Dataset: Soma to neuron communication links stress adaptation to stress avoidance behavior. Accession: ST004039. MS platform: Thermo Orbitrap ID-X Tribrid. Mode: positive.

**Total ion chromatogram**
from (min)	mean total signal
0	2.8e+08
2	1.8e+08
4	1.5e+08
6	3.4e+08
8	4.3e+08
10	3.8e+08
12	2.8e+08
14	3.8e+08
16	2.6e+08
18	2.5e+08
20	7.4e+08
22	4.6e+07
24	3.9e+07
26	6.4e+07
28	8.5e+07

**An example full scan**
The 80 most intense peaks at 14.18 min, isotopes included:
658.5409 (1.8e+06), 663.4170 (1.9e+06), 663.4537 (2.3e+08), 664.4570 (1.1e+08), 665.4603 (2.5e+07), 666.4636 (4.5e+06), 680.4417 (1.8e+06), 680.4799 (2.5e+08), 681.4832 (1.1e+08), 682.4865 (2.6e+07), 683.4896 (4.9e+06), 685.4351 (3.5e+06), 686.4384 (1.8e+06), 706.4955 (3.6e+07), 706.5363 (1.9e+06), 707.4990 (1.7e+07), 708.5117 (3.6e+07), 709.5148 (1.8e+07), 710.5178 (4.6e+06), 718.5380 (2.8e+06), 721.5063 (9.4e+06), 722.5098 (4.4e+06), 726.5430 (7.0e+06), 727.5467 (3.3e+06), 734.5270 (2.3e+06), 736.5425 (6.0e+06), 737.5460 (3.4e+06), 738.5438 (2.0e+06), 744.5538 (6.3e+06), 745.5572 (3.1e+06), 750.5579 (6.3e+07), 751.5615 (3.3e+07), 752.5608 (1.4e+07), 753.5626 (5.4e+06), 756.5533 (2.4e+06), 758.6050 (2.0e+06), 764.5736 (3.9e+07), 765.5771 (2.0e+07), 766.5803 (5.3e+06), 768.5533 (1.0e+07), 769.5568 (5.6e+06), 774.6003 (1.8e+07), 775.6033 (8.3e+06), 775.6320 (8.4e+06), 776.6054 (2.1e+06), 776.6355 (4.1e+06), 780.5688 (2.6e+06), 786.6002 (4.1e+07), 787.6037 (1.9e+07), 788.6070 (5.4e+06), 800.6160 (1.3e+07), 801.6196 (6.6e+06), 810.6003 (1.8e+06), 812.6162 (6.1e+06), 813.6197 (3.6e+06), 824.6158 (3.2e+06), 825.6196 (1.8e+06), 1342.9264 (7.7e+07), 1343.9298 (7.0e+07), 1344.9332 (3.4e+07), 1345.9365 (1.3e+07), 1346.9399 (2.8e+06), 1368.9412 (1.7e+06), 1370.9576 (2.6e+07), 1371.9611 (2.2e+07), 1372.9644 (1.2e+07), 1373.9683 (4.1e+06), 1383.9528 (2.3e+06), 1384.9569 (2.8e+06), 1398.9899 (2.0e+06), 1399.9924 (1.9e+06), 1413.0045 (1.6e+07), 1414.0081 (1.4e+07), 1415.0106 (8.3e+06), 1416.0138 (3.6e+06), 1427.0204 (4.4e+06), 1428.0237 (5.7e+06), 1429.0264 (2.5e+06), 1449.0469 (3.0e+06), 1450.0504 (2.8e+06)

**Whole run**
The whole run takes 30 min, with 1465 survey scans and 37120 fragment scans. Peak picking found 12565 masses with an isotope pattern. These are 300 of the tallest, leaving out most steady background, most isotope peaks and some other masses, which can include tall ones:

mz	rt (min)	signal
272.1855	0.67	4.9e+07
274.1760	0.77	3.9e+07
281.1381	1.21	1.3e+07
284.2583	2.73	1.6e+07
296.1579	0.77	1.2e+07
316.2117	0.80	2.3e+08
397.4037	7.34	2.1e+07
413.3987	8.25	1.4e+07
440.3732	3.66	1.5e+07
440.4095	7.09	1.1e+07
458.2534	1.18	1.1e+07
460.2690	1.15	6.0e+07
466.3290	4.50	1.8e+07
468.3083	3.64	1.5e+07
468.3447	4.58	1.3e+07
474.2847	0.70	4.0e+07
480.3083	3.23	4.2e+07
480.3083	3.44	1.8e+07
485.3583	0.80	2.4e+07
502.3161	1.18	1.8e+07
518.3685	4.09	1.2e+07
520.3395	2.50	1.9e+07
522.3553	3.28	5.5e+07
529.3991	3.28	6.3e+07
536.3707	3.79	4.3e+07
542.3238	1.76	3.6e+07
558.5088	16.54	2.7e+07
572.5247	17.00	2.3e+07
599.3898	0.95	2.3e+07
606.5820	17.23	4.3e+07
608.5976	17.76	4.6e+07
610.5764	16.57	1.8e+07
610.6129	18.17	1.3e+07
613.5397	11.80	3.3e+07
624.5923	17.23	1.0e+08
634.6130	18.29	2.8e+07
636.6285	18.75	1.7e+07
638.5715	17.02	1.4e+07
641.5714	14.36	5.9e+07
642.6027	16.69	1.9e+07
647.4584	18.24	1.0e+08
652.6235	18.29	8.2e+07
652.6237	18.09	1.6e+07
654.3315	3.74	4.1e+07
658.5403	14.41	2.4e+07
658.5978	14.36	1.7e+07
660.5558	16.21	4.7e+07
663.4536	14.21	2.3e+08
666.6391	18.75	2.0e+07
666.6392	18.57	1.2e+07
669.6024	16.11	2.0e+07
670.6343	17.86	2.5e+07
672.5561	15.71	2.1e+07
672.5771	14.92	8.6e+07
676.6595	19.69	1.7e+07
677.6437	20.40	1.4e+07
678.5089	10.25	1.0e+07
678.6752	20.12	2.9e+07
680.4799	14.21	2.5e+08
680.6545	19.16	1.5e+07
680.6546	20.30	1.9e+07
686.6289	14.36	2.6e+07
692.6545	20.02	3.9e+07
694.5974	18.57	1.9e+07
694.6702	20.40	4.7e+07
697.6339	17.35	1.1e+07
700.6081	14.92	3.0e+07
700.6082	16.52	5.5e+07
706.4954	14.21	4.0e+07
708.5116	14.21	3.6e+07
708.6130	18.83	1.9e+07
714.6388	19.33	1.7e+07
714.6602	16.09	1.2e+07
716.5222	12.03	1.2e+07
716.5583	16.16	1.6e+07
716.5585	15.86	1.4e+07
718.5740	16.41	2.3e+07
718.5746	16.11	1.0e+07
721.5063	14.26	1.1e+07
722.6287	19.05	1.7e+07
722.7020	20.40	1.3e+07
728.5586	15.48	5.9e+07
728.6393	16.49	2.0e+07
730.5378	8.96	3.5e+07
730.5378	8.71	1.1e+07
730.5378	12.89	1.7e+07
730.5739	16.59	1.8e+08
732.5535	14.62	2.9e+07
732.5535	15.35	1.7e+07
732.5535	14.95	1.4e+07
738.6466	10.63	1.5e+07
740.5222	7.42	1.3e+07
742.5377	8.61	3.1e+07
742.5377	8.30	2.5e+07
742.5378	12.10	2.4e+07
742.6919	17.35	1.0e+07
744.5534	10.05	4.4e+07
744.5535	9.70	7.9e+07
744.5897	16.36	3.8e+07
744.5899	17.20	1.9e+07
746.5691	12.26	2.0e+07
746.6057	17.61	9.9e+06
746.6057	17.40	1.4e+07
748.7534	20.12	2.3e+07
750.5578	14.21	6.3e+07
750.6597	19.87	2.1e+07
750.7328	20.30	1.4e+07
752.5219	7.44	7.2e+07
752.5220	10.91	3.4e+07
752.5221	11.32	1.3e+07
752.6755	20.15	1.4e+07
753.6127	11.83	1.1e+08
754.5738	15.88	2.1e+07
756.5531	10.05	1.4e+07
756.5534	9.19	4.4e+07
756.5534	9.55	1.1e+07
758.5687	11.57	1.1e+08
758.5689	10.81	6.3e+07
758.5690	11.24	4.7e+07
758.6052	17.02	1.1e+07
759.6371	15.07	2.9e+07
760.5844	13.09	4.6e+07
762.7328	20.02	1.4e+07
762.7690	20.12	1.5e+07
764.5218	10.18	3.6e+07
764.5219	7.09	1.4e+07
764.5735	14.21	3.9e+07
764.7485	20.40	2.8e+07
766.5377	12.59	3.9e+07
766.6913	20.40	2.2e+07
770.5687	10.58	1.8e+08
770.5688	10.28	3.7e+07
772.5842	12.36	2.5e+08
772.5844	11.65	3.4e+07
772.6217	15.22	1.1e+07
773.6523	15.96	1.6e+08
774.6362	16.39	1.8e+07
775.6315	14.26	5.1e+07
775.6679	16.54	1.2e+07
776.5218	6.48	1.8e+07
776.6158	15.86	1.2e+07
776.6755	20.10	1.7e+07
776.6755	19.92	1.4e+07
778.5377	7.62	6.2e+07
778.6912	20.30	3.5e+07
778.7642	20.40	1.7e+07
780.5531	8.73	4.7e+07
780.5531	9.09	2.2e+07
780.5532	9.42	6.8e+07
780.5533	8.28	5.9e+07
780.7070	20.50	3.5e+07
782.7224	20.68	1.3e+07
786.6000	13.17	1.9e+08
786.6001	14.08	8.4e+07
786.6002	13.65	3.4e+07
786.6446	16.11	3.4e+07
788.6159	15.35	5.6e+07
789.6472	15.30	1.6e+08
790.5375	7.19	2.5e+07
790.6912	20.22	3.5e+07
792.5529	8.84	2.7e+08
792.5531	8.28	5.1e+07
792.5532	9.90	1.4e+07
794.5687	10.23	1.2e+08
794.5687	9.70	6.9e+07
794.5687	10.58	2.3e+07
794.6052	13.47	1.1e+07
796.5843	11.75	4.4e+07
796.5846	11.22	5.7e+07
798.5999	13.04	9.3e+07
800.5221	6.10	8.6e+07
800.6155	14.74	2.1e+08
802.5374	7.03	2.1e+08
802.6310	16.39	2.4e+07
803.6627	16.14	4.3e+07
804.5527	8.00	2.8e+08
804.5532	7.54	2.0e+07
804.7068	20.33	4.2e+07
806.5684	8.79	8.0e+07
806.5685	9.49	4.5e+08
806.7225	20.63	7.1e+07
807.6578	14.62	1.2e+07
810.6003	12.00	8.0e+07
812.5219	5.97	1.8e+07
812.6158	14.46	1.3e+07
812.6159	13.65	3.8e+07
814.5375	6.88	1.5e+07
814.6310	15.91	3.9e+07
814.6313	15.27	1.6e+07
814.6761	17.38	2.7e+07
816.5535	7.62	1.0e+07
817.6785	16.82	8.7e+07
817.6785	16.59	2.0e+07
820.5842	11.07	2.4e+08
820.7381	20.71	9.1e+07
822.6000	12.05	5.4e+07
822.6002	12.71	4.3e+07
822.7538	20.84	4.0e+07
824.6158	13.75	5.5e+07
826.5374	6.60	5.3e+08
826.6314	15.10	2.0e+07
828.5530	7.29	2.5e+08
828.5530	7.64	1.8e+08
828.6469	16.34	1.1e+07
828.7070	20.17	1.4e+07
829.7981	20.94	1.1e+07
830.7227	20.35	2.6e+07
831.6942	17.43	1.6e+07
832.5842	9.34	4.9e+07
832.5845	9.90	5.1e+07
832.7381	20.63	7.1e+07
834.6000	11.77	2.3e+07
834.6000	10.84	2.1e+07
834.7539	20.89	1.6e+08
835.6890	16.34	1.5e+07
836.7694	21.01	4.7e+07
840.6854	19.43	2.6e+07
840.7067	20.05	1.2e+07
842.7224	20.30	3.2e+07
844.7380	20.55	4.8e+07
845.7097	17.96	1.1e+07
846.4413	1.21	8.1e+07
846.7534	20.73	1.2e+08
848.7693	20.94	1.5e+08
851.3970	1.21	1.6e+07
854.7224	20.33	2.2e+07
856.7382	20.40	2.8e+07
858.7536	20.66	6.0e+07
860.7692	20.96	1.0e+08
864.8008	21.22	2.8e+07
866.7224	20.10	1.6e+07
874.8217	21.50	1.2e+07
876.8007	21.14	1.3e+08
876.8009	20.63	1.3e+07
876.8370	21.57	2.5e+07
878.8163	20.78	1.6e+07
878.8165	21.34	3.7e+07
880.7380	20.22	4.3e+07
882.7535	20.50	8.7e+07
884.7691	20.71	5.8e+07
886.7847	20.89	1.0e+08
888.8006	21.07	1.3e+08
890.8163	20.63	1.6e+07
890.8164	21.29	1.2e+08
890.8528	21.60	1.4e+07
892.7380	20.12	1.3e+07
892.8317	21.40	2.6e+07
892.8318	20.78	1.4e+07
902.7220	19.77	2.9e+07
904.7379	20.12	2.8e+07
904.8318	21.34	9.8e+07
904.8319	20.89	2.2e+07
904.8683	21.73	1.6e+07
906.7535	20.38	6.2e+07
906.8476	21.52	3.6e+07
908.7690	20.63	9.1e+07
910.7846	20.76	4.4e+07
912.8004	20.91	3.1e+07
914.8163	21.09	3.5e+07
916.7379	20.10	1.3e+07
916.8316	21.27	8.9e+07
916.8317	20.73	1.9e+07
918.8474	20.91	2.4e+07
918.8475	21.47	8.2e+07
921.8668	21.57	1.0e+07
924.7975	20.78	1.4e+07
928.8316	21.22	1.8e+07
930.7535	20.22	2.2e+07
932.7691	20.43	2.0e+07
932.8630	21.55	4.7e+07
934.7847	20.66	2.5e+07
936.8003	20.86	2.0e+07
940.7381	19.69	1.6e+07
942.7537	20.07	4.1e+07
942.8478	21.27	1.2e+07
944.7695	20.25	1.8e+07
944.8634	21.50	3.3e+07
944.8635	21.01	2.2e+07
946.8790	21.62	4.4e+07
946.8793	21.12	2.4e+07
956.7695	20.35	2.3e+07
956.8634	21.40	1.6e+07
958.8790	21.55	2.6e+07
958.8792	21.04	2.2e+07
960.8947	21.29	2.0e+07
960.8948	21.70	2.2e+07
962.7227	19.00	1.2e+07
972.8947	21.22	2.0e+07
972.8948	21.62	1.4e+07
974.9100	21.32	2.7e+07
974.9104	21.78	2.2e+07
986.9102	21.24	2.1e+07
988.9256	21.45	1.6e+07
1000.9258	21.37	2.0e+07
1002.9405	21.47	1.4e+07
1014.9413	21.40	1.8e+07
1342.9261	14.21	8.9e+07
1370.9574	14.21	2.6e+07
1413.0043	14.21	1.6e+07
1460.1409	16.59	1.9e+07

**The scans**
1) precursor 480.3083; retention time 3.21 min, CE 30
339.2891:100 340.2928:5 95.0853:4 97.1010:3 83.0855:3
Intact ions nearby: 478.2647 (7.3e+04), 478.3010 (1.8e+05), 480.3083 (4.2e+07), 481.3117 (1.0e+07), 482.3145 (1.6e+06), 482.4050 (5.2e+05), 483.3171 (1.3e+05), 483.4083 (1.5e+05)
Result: Lipid: LPE 18:1 (C23H46NO7P, [M+H]+).
Assigned peaks: 339.2891 C21H39O3+

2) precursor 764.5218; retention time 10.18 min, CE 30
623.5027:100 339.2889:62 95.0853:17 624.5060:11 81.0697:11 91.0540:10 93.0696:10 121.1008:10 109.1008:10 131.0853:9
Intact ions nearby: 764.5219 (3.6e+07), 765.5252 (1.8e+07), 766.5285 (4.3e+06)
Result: PE 38:6, C43H74NO8P, [M+H]+; phosphatidylethanolamine by its class-specific fragments. Sum composition; the individual chains are not resolved.
Assigned peaks: 81.0697 C6H9+; 91.0540 C7H7+; 93.0696 C7H9+; 95.0853 C7H11+; 109.1008 C8H13+; 121.1008 C9H13+; 131.0853 C10H11+; 339.2889 C21H39O3+; 623.5027 C41H67O4+

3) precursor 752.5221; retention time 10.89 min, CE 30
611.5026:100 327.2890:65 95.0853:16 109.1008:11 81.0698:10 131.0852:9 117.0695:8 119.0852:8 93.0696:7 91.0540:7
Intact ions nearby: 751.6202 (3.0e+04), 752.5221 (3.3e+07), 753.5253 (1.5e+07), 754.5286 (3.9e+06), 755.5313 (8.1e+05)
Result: phosphatidylethanolamine; PE 37:5; C42H74NO8P; [M+H]+. Only the total of carbons and double bonds is known.
Assigned peaks: 81.0698 C6H9+; 91.0540 C7H7+; 93.0696 C7H9+; 95.0853 C7H11+; 109.1008 C8H13+; 117.0695 C9H9+; 119.0852 C9H11+; 131.0852 C10H11+; 327.2890 C20H39O3+; 611.5026 C40H67O4+

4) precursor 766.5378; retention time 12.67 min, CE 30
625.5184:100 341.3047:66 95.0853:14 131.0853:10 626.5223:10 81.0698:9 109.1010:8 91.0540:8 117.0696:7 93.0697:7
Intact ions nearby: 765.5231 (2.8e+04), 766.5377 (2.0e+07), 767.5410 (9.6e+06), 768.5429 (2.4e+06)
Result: [M+H]+ of PE 38:5, C43H76NO8P (rule-based lipid annotation).
Assigned peaks: 81.0698 C6H9+; 91.0540 C7H7+; 93.0697 C7H9+; 95.0853 C7H11+; 109.1010 C8H13+; 117.0696 C9H9+; 131.0853 C10H11+; 341.3047 C21H41O3+; 625.5184 C41H69O4+

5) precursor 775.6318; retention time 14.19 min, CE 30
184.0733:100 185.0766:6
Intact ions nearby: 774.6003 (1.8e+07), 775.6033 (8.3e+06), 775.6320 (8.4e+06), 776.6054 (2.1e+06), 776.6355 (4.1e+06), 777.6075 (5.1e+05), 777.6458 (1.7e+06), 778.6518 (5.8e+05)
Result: Probably SM 38:1;O3, C43H88N2O7P, as [M]+. The spectrum may be mixed.
Assigned peaks: 184.0733 C5H15NO4P+

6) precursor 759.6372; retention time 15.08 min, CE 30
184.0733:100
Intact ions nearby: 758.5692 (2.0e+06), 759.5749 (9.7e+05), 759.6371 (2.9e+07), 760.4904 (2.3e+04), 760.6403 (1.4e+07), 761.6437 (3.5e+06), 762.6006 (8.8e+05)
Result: [M+H]+ of SM 38:1;O2, C43H87N2O6P.
Assigned peaks: 184.0733 C5H15NO4P+

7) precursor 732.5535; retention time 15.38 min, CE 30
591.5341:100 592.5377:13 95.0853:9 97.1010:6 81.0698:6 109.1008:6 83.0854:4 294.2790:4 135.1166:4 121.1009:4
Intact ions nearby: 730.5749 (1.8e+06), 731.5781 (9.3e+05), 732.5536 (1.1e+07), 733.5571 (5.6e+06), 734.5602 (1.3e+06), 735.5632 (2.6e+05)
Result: [M+H]+ of PE 35:1, C40H78NO8P (rule-based lipid annotation).
Assigned peaks: 81.0698 C6H9+; 83.0854 C6H11+; 95.0853 C7H11+; 97.1010 C7H13+; 109.1008 C8H13+; 591.5341 C38H71O4+

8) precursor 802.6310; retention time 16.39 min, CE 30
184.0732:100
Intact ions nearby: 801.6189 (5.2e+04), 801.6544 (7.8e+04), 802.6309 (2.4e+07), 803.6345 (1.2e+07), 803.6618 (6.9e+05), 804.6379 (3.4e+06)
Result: [M+H]+ of PC 37:1, C45H88NO8P.
Assigned peaks: 184.0732 C5H15NO4P+

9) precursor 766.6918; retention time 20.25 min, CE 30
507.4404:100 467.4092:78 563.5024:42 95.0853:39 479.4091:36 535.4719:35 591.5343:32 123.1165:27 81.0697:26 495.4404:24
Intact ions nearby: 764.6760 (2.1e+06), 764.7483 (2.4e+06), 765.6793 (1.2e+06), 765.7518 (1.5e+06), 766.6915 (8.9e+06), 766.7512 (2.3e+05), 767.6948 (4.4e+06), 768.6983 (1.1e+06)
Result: Lipid: TG 44:1 (C47H88O6, [M+NH4]+). Only the total of carbons and double bonds is known.
Assigned peaks: 81.0697 C6H9+; 95.0853 C7H11+; 123.1165 C9H15+; 467.4092 C29H55O4+; 479.4091 C30H55O4+; 495.4404 C31H59O4+; 507.4404 C32H59O4+; 535.4719 C34H63O4+; 563.5024 C36H67O4+; 591.5343 C38H71O4+

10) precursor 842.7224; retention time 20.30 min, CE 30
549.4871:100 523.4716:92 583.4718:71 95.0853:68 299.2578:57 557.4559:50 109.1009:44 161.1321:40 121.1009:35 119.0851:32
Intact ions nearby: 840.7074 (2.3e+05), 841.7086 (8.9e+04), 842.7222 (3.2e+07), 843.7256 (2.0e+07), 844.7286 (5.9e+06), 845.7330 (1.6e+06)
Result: triacylglycerol; TG 50:5; C53H92O6; [M+NH4]+.
Assigned peaks: 95.0853 C7H11+; 109.1009 C8H13+; 119.0851 C9H11+; 121.1009 C9H13+; 161.1321 C12H17+; 299.2578 C18H35O3+; 523.4716 C33H63O4+; 549.4871 C35H65O4+; 557.4559 C36H61O4+; 583.4718 C38H63O4+

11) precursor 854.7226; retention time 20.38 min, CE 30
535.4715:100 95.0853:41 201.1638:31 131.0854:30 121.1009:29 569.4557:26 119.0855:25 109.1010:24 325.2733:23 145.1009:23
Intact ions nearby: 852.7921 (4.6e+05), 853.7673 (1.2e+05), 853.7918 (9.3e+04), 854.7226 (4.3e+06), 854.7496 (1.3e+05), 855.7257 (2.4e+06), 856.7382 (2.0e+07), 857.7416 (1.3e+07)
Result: [M+NH4]+ of TG 51:6, C54H92O6 (rule-based lipid annotation). Sum composition; the individual chains are not resolved.
Assigned peaks: 95.0853 C7H11+; 109.1010 C8H13+; 119.0855 C9H11+; 121.1009 C9H13+; 131.0854 C10H11+; 145.1009 C11H13+; 201.1638 C15H21+; 325.2733 C20H37O3+; 535.4715 C34H63O4+; 569.4557 C37H61O4+

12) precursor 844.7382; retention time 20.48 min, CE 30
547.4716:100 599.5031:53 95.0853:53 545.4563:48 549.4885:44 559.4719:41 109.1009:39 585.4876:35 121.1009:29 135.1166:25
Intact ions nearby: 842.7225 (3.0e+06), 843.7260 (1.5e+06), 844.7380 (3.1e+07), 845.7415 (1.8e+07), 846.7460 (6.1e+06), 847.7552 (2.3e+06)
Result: triacylglycerol; TG 50:4; C53H94O6; [M+NH4]+. Sum composition; the individual chains are not resolved.
Assigned peaks: 95.0853 C7H11+; 109.1009 C8H13+; 121.1009 C9H13+; 135.1166 C10H15+; 545.4563 C35H61O4+; 547.4716 C35H63O4+; 559.4719 C36H63O4+; 585.4876 C38H65O4+; 599.5031 C39H67O4+

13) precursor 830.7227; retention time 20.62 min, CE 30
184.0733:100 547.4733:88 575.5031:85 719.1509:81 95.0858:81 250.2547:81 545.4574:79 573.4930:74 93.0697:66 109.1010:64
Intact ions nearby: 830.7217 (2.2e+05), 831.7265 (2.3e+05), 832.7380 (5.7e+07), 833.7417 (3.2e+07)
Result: Lipid: TG 49:4 (C52H92O6, [M+NH4]+). Sum composition; the individual chains are not resolved.
Assigned peaks: 93.0697 C7H9+; 95.0858 C7H11+; 109.1010 C8H13+; 575.5031 C37H67O4+

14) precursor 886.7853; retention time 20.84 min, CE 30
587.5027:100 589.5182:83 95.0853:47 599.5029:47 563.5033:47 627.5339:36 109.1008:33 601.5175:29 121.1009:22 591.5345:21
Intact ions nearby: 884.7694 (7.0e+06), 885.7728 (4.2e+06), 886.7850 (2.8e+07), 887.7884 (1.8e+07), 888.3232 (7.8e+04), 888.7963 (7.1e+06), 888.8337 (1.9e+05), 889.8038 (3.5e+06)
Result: Level 3: TG 53:4 | C56H100O6 | [M+NH4]+. Sum composition; the individual chains are not resolved.
Assigned peaks: 95.0853 C7H11+; 109.1008 C8H13+; 121.1009 C9H13+; 563.5033 C36H67O4+; 587.5027 C38H67O4+; 589.5182 C38H69O4+; 591.5345 C38H71O4+; 599.5029 C39H67O4+; 601.5175 C39H69O4+; 627.5339 C41H71O4+

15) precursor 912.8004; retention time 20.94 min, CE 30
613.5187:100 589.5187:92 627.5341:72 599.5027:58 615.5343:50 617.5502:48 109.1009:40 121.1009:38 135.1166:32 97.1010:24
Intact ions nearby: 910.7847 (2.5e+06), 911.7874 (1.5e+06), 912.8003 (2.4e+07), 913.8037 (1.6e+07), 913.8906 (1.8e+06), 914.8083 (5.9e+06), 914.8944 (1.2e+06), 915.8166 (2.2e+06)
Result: triacylglycerol; TG 55:5; C58H102O6; [M+NH4]+.
Assigned peaks: 97.1010 C7H13+; 109.1009 C8H13+; 121.1009 C9H13+; 135.1166 C10H15+; 589.5187 C38H69O4+; 599.5027 C39H67O4+; 613.5187 C40H69O4+; 615.5343 C40H71O4+; 617.5502 C40H73O4+; 627.5341 C41H71O4+

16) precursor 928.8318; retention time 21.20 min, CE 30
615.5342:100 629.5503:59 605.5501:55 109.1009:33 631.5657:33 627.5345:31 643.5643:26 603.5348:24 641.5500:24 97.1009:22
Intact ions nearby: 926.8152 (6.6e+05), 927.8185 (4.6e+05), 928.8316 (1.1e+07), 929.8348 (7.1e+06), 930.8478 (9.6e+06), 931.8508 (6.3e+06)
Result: [M+NH4]+ of TG 56:4, C59H106O6 (rule-based lipid annotation). Only the total of carbons and double bonds is known.
Assigned peaks: 97.1009 C7H13+; 109.1009 C8H13+; 603.5348 C39H71O4+; 605.5501 C39H73O4+; 615.5342 C40H71O4+; 627.5345 C41H71O4+; 629.5503 C41H73O4+; 631.5657 C41H75O4+; 641.5500 C42H73O4+; 643.5643 C42H75O4+

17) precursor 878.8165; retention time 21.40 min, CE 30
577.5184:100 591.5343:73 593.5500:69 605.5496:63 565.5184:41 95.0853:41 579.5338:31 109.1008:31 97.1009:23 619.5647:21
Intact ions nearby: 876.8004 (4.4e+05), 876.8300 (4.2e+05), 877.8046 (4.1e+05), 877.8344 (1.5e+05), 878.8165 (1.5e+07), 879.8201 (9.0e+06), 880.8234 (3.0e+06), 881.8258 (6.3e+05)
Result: triacylglycerol; TG 52:1; C55H104O6; [M+NH4]+.
Assigned peaks: 95.0853 C7H11+; 97.1009 C7H13+; 109.1008 C8H13+; 565.5184 C36H69O4+; 577.5184 C37H69O4+; 579.5338 C37H71O4+; 591.5343 C38H71O4+; 593.5500 C38H73O4+; 605.5496 C39H73O4+; 619.5647 C40H75O4+

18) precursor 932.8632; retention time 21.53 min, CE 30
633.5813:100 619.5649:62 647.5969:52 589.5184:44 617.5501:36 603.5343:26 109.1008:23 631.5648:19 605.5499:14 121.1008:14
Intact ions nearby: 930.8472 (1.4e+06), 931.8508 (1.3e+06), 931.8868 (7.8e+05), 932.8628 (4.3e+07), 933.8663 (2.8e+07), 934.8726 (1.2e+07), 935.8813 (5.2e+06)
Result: [M+NH4]+ of TG 56:2, C59H110O6 (rule-based lipid annotation).
Assigned peaks: 109.1008 C8H13+; 121.1008 C9H13+; 589.5184 C38H69O4+; 603.5343 C39H71O4+; 605.5499 C39H73O4+; 617.5501 C40H73O4+; 619.5649 C40H75O4+; 631.5648 C41H75O4+; 633.5813 C41H77O4+; 647.5969 C42H79O4+

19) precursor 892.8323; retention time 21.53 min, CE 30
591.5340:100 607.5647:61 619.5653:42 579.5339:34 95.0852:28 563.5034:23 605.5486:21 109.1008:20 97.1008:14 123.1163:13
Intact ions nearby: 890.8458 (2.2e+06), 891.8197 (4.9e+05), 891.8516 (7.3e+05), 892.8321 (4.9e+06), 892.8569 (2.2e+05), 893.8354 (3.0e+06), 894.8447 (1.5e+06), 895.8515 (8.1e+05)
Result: [M+NH4]+ of TG 53:1, C56H106O6 (rule-based lipid annotation). Sum composition; the individual chains are not resolved.
Assigned peaks: 95.0852 C7H11+; 97.1008 C7H13+; 109.1008 C8H13+; 123.1163 C9H15+; 563.5034 C36H67O4+; 579.5339 C37H71O4+; 591.5340 C38H71O4+; 605.5486 C39H73O4+; 607.5647 C39H75O4+; 619.5653 C40H75O4+

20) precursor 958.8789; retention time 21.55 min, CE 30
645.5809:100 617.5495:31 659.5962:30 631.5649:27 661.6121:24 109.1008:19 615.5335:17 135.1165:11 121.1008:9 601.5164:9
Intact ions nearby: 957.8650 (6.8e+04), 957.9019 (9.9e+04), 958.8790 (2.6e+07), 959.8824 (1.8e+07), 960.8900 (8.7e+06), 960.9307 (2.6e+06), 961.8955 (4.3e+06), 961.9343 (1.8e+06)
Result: triacylglycerol; TG 58:3; C61H112O6; [M+NH4]+.
Assigned peaks: 109.1008 C8H13+; 121.1008 C9H13+; 135.1165 C10H15+; 601.5164 C39H69O4+; 615.5335 C40H71O4+; 617.5495 C40H73O4+; 631.5649 C41H75O4+; 645.5809 C42H77O4+; 659.5962 C43H79O4+; 661.6121 C43H81O4+

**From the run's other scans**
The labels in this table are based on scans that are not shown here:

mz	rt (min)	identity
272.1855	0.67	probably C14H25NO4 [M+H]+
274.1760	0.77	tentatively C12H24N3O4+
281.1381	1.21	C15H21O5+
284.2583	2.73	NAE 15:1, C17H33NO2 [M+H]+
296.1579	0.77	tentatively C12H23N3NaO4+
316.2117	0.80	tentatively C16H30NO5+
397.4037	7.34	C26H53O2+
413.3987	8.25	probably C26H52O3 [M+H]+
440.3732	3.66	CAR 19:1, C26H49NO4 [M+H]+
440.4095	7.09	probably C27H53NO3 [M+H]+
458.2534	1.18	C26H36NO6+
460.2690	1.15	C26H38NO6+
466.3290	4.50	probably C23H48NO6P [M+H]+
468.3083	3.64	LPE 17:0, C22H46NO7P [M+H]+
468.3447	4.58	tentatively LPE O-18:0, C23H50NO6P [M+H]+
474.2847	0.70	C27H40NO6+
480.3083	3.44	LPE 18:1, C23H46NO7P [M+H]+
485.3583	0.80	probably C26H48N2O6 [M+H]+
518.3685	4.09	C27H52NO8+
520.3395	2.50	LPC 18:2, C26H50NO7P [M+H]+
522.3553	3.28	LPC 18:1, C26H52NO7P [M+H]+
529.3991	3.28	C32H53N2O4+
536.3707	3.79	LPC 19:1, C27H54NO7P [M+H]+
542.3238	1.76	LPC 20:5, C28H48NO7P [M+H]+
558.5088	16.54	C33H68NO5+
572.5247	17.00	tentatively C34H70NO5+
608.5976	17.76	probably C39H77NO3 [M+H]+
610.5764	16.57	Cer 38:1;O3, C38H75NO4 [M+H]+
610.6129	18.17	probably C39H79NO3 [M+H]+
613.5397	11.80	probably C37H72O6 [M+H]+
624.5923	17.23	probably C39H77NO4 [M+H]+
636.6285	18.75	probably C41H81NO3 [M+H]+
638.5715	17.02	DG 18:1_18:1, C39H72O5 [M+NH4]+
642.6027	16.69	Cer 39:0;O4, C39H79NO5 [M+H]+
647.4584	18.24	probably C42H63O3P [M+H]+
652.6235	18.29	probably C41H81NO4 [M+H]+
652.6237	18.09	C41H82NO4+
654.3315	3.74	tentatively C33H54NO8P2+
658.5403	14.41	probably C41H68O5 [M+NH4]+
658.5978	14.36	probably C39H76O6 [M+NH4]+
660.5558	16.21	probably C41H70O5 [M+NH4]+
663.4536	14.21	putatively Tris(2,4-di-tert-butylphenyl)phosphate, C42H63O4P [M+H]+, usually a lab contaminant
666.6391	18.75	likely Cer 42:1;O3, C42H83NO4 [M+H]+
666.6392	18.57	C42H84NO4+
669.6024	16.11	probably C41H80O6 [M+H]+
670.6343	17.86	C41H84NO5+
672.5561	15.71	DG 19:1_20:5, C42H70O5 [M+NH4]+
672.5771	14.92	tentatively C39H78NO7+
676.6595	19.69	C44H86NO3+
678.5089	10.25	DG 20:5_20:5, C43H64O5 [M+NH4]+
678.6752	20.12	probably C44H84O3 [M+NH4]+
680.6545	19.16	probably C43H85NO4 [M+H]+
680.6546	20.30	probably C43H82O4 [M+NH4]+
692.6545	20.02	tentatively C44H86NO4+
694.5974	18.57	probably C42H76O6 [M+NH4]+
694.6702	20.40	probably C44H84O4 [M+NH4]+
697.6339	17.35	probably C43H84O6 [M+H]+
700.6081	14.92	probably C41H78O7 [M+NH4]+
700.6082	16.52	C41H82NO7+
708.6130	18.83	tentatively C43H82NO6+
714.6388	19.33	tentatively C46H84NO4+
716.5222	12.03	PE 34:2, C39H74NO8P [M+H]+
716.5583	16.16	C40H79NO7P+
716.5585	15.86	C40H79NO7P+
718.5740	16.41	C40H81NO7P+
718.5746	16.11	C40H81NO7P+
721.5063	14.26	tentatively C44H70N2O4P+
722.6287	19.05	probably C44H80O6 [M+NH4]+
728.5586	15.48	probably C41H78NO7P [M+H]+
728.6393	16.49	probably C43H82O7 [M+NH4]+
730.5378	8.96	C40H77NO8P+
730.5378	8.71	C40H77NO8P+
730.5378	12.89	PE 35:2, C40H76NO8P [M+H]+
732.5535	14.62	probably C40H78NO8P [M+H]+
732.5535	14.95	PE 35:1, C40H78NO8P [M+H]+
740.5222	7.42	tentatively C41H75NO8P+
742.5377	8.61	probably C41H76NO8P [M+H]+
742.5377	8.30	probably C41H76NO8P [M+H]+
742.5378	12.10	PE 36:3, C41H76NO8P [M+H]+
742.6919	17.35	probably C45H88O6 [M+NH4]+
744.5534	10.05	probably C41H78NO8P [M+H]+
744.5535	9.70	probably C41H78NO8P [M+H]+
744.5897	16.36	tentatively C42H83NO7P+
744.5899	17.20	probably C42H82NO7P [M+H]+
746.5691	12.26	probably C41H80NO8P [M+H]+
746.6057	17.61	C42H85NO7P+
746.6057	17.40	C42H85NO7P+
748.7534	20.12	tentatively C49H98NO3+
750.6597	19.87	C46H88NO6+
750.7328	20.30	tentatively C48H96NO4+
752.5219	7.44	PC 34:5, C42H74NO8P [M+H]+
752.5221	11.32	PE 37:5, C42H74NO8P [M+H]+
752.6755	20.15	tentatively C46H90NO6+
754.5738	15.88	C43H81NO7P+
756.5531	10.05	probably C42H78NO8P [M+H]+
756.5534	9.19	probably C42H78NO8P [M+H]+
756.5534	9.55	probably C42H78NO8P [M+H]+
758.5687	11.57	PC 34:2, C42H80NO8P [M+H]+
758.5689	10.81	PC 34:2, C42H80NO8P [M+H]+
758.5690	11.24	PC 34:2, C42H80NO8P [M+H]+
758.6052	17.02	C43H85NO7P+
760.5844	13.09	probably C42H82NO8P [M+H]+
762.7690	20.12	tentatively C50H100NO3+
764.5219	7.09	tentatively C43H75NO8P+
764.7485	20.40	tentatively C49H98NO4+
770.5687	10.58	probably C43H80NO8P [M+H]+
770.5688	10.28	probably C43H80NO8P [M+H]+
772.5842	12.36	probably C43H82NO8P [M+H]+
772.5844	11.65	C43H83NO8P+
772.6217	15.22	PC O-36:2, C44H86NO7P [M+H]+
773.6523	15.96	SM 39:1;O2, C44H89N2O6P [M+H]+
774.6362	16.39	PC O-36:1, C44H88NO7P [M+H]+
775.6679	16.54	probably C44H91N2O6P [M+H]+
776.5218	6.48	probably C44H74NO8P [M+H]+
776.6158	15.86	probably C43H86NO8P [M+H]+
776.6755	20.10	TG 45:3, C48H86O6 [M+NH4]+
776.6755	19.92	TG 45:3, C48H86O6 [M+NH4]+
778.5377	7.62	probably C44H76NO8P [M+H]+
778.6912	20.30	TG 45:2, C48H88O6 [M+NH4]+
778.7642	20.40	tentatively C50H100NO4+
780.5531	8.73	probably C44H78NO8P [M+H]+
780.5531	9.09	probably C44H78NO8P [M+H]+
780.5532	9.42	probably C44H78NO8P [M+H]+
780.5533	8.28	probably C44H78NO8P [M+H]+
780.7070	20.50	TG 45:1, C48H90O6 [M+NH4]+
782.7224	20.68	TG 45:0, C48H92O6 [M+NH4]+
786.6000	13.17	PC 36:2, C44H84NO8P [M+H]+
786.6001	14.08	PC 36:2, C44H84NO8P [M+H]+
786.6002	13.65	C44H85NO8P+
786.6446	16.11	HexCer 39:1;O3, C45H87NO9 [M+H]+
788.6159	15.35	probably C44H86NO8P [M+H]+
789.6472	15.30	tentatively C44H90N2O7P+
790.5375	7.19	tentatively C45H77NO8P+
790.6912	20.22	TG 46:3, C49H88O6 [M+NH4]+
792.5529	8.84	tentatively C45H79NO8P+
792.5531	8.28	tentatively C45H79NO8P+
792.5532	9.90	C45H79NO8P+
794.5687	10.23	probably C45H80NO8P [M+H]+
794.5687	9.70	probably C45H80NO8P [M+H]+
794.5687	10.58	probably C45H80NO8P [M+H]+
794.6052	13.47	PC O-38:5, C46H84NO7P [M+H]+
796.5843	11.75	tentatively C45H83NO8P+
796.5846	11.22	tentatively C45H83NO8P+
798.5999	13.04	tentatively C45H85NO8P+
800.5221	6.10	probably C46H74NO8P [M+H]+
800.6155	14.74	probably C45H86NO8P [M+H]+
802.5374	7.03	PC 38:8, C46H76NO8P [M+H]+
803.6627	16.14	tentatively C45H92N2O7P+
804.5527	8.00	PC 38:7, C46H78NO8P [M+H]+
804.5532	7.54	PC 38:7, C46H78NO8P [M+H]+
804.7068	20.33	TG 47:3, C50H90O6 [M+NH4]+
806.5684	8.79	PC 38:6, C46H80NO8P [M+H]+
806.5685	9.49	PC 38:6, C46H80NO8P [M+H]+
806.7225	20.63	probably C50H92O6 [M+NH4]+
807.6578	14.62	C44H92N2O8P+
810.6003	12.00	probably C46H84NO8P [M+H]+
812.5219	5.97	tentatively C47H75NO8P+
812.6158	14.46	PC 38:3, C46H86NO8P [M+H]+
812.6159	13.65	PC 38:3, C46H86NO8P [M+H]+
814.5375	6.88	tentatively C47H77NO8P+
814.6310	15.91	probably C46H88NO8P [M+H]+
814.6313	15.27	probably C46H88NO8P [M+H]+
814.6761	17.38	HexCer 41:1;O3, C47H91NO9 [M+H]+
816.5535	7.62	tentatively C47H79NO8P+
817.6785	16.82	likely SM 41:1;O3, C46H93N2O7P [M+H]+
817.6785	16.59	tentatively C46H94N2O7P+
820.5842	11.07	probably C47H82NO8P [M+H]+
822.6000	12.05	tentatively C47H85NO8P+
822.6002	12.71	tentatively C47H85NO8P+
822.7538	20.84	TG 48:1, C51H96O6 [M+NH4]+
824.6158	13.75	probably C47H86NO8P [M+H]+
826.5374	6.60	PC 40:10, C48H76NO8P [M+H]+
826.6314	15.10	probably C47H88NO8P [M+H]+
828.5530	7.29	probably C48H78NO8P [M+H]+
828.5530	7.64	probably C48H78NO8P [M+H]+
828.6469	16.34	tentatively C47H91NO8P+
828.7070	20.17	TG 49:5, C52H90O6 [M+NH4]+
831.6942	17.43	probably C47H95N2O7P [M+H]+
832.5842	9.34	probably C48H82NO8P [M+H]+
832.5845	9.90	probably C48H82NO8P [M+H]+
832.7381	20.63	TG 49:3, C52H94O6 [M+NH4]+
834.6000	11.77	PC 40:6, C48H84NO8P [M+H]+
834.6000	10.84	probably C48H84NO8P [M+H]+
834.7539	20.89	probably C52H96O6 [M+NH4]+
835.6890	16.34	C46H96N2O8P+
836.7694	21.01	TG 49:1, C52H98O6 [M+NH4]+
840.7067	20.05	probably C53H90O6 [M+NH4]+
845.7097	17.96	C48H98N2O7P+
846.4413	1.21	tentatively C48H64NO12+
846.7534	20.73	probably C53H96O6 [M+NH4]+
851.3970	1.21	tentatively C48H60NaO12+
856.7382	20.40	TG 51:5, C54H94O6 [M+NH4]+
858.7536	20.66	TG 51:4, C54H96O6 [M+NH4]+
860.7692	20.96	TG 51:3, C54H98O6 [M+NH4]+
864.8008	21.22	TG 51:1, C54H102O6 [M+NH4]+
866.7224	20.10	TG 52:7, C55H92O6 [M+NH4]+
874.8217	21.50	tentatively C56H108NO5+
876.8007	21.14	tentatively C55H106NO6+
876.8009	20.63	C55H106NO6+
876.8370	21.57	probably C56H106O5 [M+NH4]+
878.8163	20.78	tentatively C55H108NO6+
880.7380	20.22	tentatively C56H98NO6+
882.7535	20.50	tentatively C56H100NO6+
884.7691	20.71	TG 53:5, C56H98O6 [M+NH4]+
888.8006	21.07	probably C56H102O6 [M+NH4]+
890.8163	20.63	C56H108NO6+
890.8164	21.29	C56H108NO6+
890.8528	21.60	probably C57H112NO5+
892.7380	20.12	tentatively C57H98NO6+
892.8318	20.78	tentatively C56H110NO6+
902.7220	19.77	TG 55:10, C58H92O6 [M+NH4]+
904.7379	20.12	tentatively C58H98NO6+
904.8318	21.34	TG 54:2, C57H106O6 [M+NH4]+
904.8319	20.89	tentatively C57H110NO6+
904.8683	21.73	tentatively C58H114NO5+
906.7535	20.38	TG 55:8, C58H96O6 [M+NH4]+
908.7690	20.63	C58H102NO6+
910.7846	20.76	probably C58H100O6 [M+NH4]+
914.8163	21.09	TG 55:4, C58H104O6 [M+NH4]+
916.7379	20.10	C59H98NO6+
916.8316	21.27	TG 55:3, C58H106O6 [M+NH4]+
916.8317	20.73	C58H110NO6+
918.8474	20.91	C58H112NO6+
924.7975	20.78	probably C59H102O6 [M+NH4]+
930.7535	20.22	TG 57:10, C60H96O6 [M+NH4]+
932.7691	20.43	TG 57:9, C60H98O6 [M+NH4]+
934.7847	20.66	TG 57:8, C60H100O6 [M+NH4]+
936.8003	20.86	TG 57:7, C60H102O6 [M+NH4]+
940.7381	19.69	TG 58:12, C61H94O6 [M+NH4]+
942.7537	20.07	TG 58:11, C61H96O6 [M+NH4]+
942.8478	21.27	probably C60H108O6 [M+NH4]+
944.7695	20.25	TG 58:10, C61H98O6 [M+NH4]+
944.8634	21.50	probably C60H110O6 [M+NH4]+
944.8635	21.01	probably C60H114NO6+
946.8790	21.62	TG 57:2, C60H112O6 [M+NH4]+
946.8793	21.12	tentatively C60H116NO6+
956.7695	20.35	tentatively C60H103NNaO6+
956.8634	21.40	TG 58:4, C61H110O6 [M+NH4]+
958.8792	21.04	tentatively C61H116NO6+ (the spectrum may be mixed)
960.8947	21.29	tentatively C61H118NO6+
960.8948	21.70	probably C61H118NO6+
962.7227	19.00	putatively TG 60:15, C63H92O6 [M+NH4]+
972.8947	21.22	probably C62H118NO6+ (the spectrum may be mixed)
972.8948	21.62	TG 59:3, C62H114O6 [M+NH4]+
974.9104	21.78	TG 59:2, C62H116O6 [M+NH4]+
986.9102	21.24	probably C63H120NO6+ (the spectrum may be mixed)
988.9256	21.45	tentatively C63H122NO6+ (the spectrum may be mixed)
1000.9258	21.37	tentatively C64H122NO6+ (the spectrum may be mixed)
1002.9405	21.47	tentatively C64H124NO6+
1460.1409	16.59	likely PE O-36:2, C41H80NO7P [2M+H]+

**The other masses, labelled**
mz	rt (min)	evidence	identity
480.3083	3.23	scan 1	LPE 18:1, C23H46NO7P [M+H]+
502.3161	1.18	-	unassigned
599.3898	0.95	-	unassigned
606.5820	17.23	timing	probably [M+H-H2O]+ of the molecule that gives 624.5923 (C39H77NO4)
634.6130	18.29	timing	probably [M+H-H2O]+ of the molecule that gives 652.6235 (C41H81NO4)
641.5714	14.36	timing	probably [M+H]+ of the molecule that gives 658.5978 (C39H76O6)
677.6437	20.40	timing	probably [M+H]+ of the molecule that gives 694.6702 (C44H84O4)
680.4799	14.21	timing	probably [M+NH4]+ of the molecule that gives 663.4536 (putatively Tris(2,4-di-tert-butylphenyl)phosphate), usually a lab contaminant
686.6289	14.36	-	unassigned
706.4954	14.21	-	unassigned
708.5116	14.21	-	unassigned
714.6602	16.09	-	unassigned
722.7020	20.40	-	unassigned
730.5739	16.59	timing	probably [M+H]+ of the molecule that gives 1460.1409 (likely PE O-36:2)
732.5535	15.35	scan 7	PE 35:1, C40H78NO8P [M+H]+
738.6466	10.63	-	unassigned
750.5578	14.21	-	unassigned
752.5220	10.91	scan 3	PE 37:5, C42H74NO8P [M+H]+
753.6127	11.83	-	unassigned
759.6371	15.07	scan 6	SM 38:1;O2, C43H87N2O6P [M+H]+
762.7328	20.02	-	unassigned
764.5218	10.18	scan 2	PE 38:6, C43H74NO8P [M+H]+
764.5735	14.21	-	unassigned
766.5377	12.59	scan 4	PE 38:5, C43H76NO8P [M+H]+
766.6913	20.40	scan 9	TG 44:1, C47H88O6 [M+NH4]+
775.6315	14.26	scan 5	likely SM 38:1;O3, C43H88N2O7P [M]+ (the spectrum may be mixed)
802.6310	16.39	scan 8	PC 37:1, C45H88NO8P [M+H]+
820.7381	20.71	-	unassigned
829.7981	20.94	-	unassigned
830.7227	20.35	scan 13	TG 49:4, C52H92O6 [M+NH4]+
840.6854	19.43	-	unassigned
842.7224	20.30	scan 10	TG 50:5, C53H92O6 [M+NH4]+
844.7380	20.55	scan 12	TG 50:4, C53H94O6 [M+NH4]+
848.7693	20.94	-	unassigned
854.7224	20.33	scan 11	TG 51:6, C54H92O6 [M+NH4]+
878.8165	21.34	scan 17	TG 52:1, C55H104O6 [M+NH4]+
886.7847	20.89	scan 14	TG 53:4, C56H100O6 [M+NH4]+
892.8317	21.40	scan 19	TG 53:1, C56H106O6 [M+NH4]+
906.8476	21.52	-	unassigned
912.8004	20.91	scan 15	TG 55:5, C58H102O6 [M+NH4]+
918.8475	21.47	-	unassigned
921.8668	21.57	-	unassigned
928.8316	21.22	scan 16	TG 56:4, C59H106O6 [M+NH4]+
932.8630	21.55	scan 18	TG 56:2, C59H110O6 [M+NH4]+
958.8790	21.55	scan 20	TG 58:3, C61H112O6 [M+NH4]+
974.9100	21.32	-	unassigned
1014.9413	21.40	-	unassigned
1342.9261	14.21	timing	probably [2M+NH4]+ of the molecule that gives 663.4536 (putatively Tris(2,4-di-tert-butylphenyl)phosphate), usually a lab contaminant
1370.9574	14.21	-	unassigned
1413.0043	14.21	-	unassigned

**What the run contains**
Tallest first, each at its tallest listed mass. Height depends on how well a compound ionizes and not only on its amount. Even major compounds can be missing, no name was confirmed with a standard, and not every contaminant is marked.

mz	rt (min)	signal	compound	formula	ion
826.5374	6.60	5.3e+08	PC 40:10	C48H76NO8P	[M+H]+
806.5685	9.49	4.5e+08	PC 38:6	C46H80NO8P	[M+H]+
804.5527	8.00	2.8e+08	PC 38:7	C46H78NO8P	[M+H]+
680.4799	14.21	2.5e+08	putatively Tris(2,4-di-tert-butylphenyl)phosphate, usually a lab contaminant	C42H63O4P	probably [M+NH4]+
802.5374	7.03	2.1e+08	PC 38:8	C46H76NO8P	[M+H]+
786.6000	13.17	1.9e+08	PC 36:2	C44H84NO8P	[M+H]+
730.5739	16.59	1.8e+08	likely PE O-36:2	C41H80NO7P	probably [M+H]+
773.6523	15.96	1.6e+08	SM 39:1;O2	C44H89N2O6P	[M+H]+
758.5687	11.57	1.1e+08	PC 34:2	C42H80NO8P	[M+H]+
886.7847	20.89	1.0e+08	TG 53:4	C56H100O6	[M+NH4]+
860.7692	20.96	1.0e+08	TG 51:3	C54H98O6	[M+NH4]+
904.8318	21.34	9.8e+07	TG 54:2	C57H106O6	[M+NH4]+
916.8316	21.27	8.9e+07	TG 55:3	C58H106O6	[M+NH4]+
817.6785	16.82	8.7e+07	likely SM 41:1;O3	C46H93N2O7P	[M+H]+
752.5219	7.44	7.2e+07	PC 34:5	C42H74NO8P	[M+H]+
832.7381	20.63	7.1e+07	TG 49:3	C52H94O6	[M+NH4]+
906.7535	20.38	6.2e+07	TG 55:8	C58H96O6	[M+NH4]+
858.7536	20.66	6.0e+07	TG 51:4	C54H96O6	[M+NH4]+
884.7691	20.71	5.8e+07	TG 53:5	C56H98O6	[M+NH4]+
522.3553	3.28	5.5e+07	LPC 18:1	C26H52NO7P	[M+H]+
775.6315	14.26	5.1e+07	likely SM 38:1;O3 (the spectrum may be mixed)	C43H88N2O7P	[M]+
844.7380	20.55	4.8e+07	TG 50:4	C53H94O6	[M+NH4]+
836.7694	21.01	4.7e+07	TG 49:1	C52H98O6	[M+NH4]+
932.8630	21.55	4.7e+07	TG 56:2	C59H110O6	[M+NH4]+
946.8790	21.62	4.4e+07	TG 57:2	C60H112O6	[M+NH4]+
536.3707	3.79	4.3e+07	LPC 19:1	C27H54NO7P	[M+H]+
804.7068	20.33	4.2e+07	TG 47:3	C50H90O6	[M+NH4]+
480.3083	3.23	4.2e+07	LPE 18:1	C23H46NO7P	[M+H]+
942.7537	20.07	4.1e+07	TG 58:11	C61H96O6	[M+NH4]+
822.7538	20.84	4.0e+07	TG 48:1	C51H96O6	[M+NH4]+
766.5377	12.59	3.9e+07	PE 38:5	C43H76NO8P	[M+H]+
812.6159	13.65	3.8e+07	PC 38:3	C46H86NO8P	[M+H]+
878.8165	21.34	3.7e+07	TG 52:1	C55H104O6	[M+NH4]+
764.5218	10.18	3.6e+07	PE 38:6	C43H74NO8P	[M+H]+
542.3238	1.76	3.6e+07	LPC 20:5	C28H48NO7P	[M+H]+
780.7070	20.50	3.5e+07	TG 45:1	C48H90O6	[M+NH4]+
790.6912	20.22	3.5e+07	TG 46:3	C49H88O6	[M+NH4]+
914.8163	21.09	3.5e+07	TG 55:4	C58H104O6	[M+NH4]+
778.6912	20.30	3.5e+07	TG 45:2	C48H88O6	[M+NH4]+
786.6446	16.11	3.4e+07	HexCer 39:1;O3	C45H87NO9	[M+H]+
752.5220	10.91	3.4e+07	PE 37:5	C42H74NO8P	[M+H]+
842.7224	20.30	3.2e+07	TG 50:5	C53H92O6	[M+NH4]+
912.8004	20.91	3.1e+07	TG 55:5	C58H102O6	[M+NH4]+
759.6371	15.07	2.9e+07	SM 38:1;O2	C43H87N2O6P	[M+H]+
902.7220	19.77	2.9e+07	TG 55:10	C58H92O6	[M+NH4]+
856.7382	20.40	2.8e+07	TG 51:5	C54H94O6	[M+NH4]+
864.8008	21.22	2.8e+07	TG 51:1	C54H102O6	[M+NH4]+
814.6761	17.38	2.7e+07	HexCer 41:1;O3	C47H91NO9	[M+H]+
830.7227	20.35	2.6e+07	TG 49:4	C52H92O6	[M+NH4]+
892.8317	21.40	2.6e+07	TG 53:1	C56H106O6	[M+NH4]+
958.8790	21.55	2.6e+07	TG 58:3	C61H112O6	[M+NH4]+
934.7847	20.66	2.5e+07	TG 57:8	C60H100O6	[M+NH4]+
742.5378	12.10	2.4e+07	PE 36:3	C41H76NO8P	[M+H]+
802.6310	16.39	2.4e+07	PC 37:1	C45H88NO8P	[M+H]+
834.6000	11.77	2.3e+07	PC 40:6	C48H84NO8P	[M+H]+
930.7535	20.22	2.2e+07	TG 57:10	C60H96O6	[M+NH4]+
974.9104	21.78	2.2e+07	TG 59:2	C62H116O6	[M+NH4]+
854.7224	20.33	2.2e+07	TG 51:6	C54H92O6	[M+NH4]+
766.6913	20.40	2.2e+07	TG 44:1	C47H88O6	[M+NH4]+
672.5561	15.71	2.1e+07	DG 19:1_20:5	C42H70O5	[M+NH4]+
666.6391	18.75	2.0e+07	likely Cer 42:1;O3	C42H83NO4	[M+H]+
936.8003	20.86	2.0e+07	TG 57:7	C60H102O6	[M+NH4]+
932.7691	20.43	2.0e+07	TG 57:9	C60H98O6	[M+NH4]+
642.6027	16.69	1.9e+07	Cer 39:0;O4	C39H79NO5	[M+H]+
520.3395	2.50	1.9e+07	LPC 18:2	C26H50NO7P	[M+H]+
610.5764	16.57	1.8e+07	Cer 38:1;O3	C38H75NO4	[M+H]+
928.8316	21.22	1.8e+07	TG 56:4	C59H106O6	[M+NH4]+
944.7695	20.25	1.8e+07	TG 58:10	C61H98O6	[M+NH4]+
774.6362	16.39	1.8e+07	PC O-36:1	C44H88NO7P	[M+H]+
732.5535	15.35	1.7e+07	PE 35:1	C40H78NO8P	[M+H]+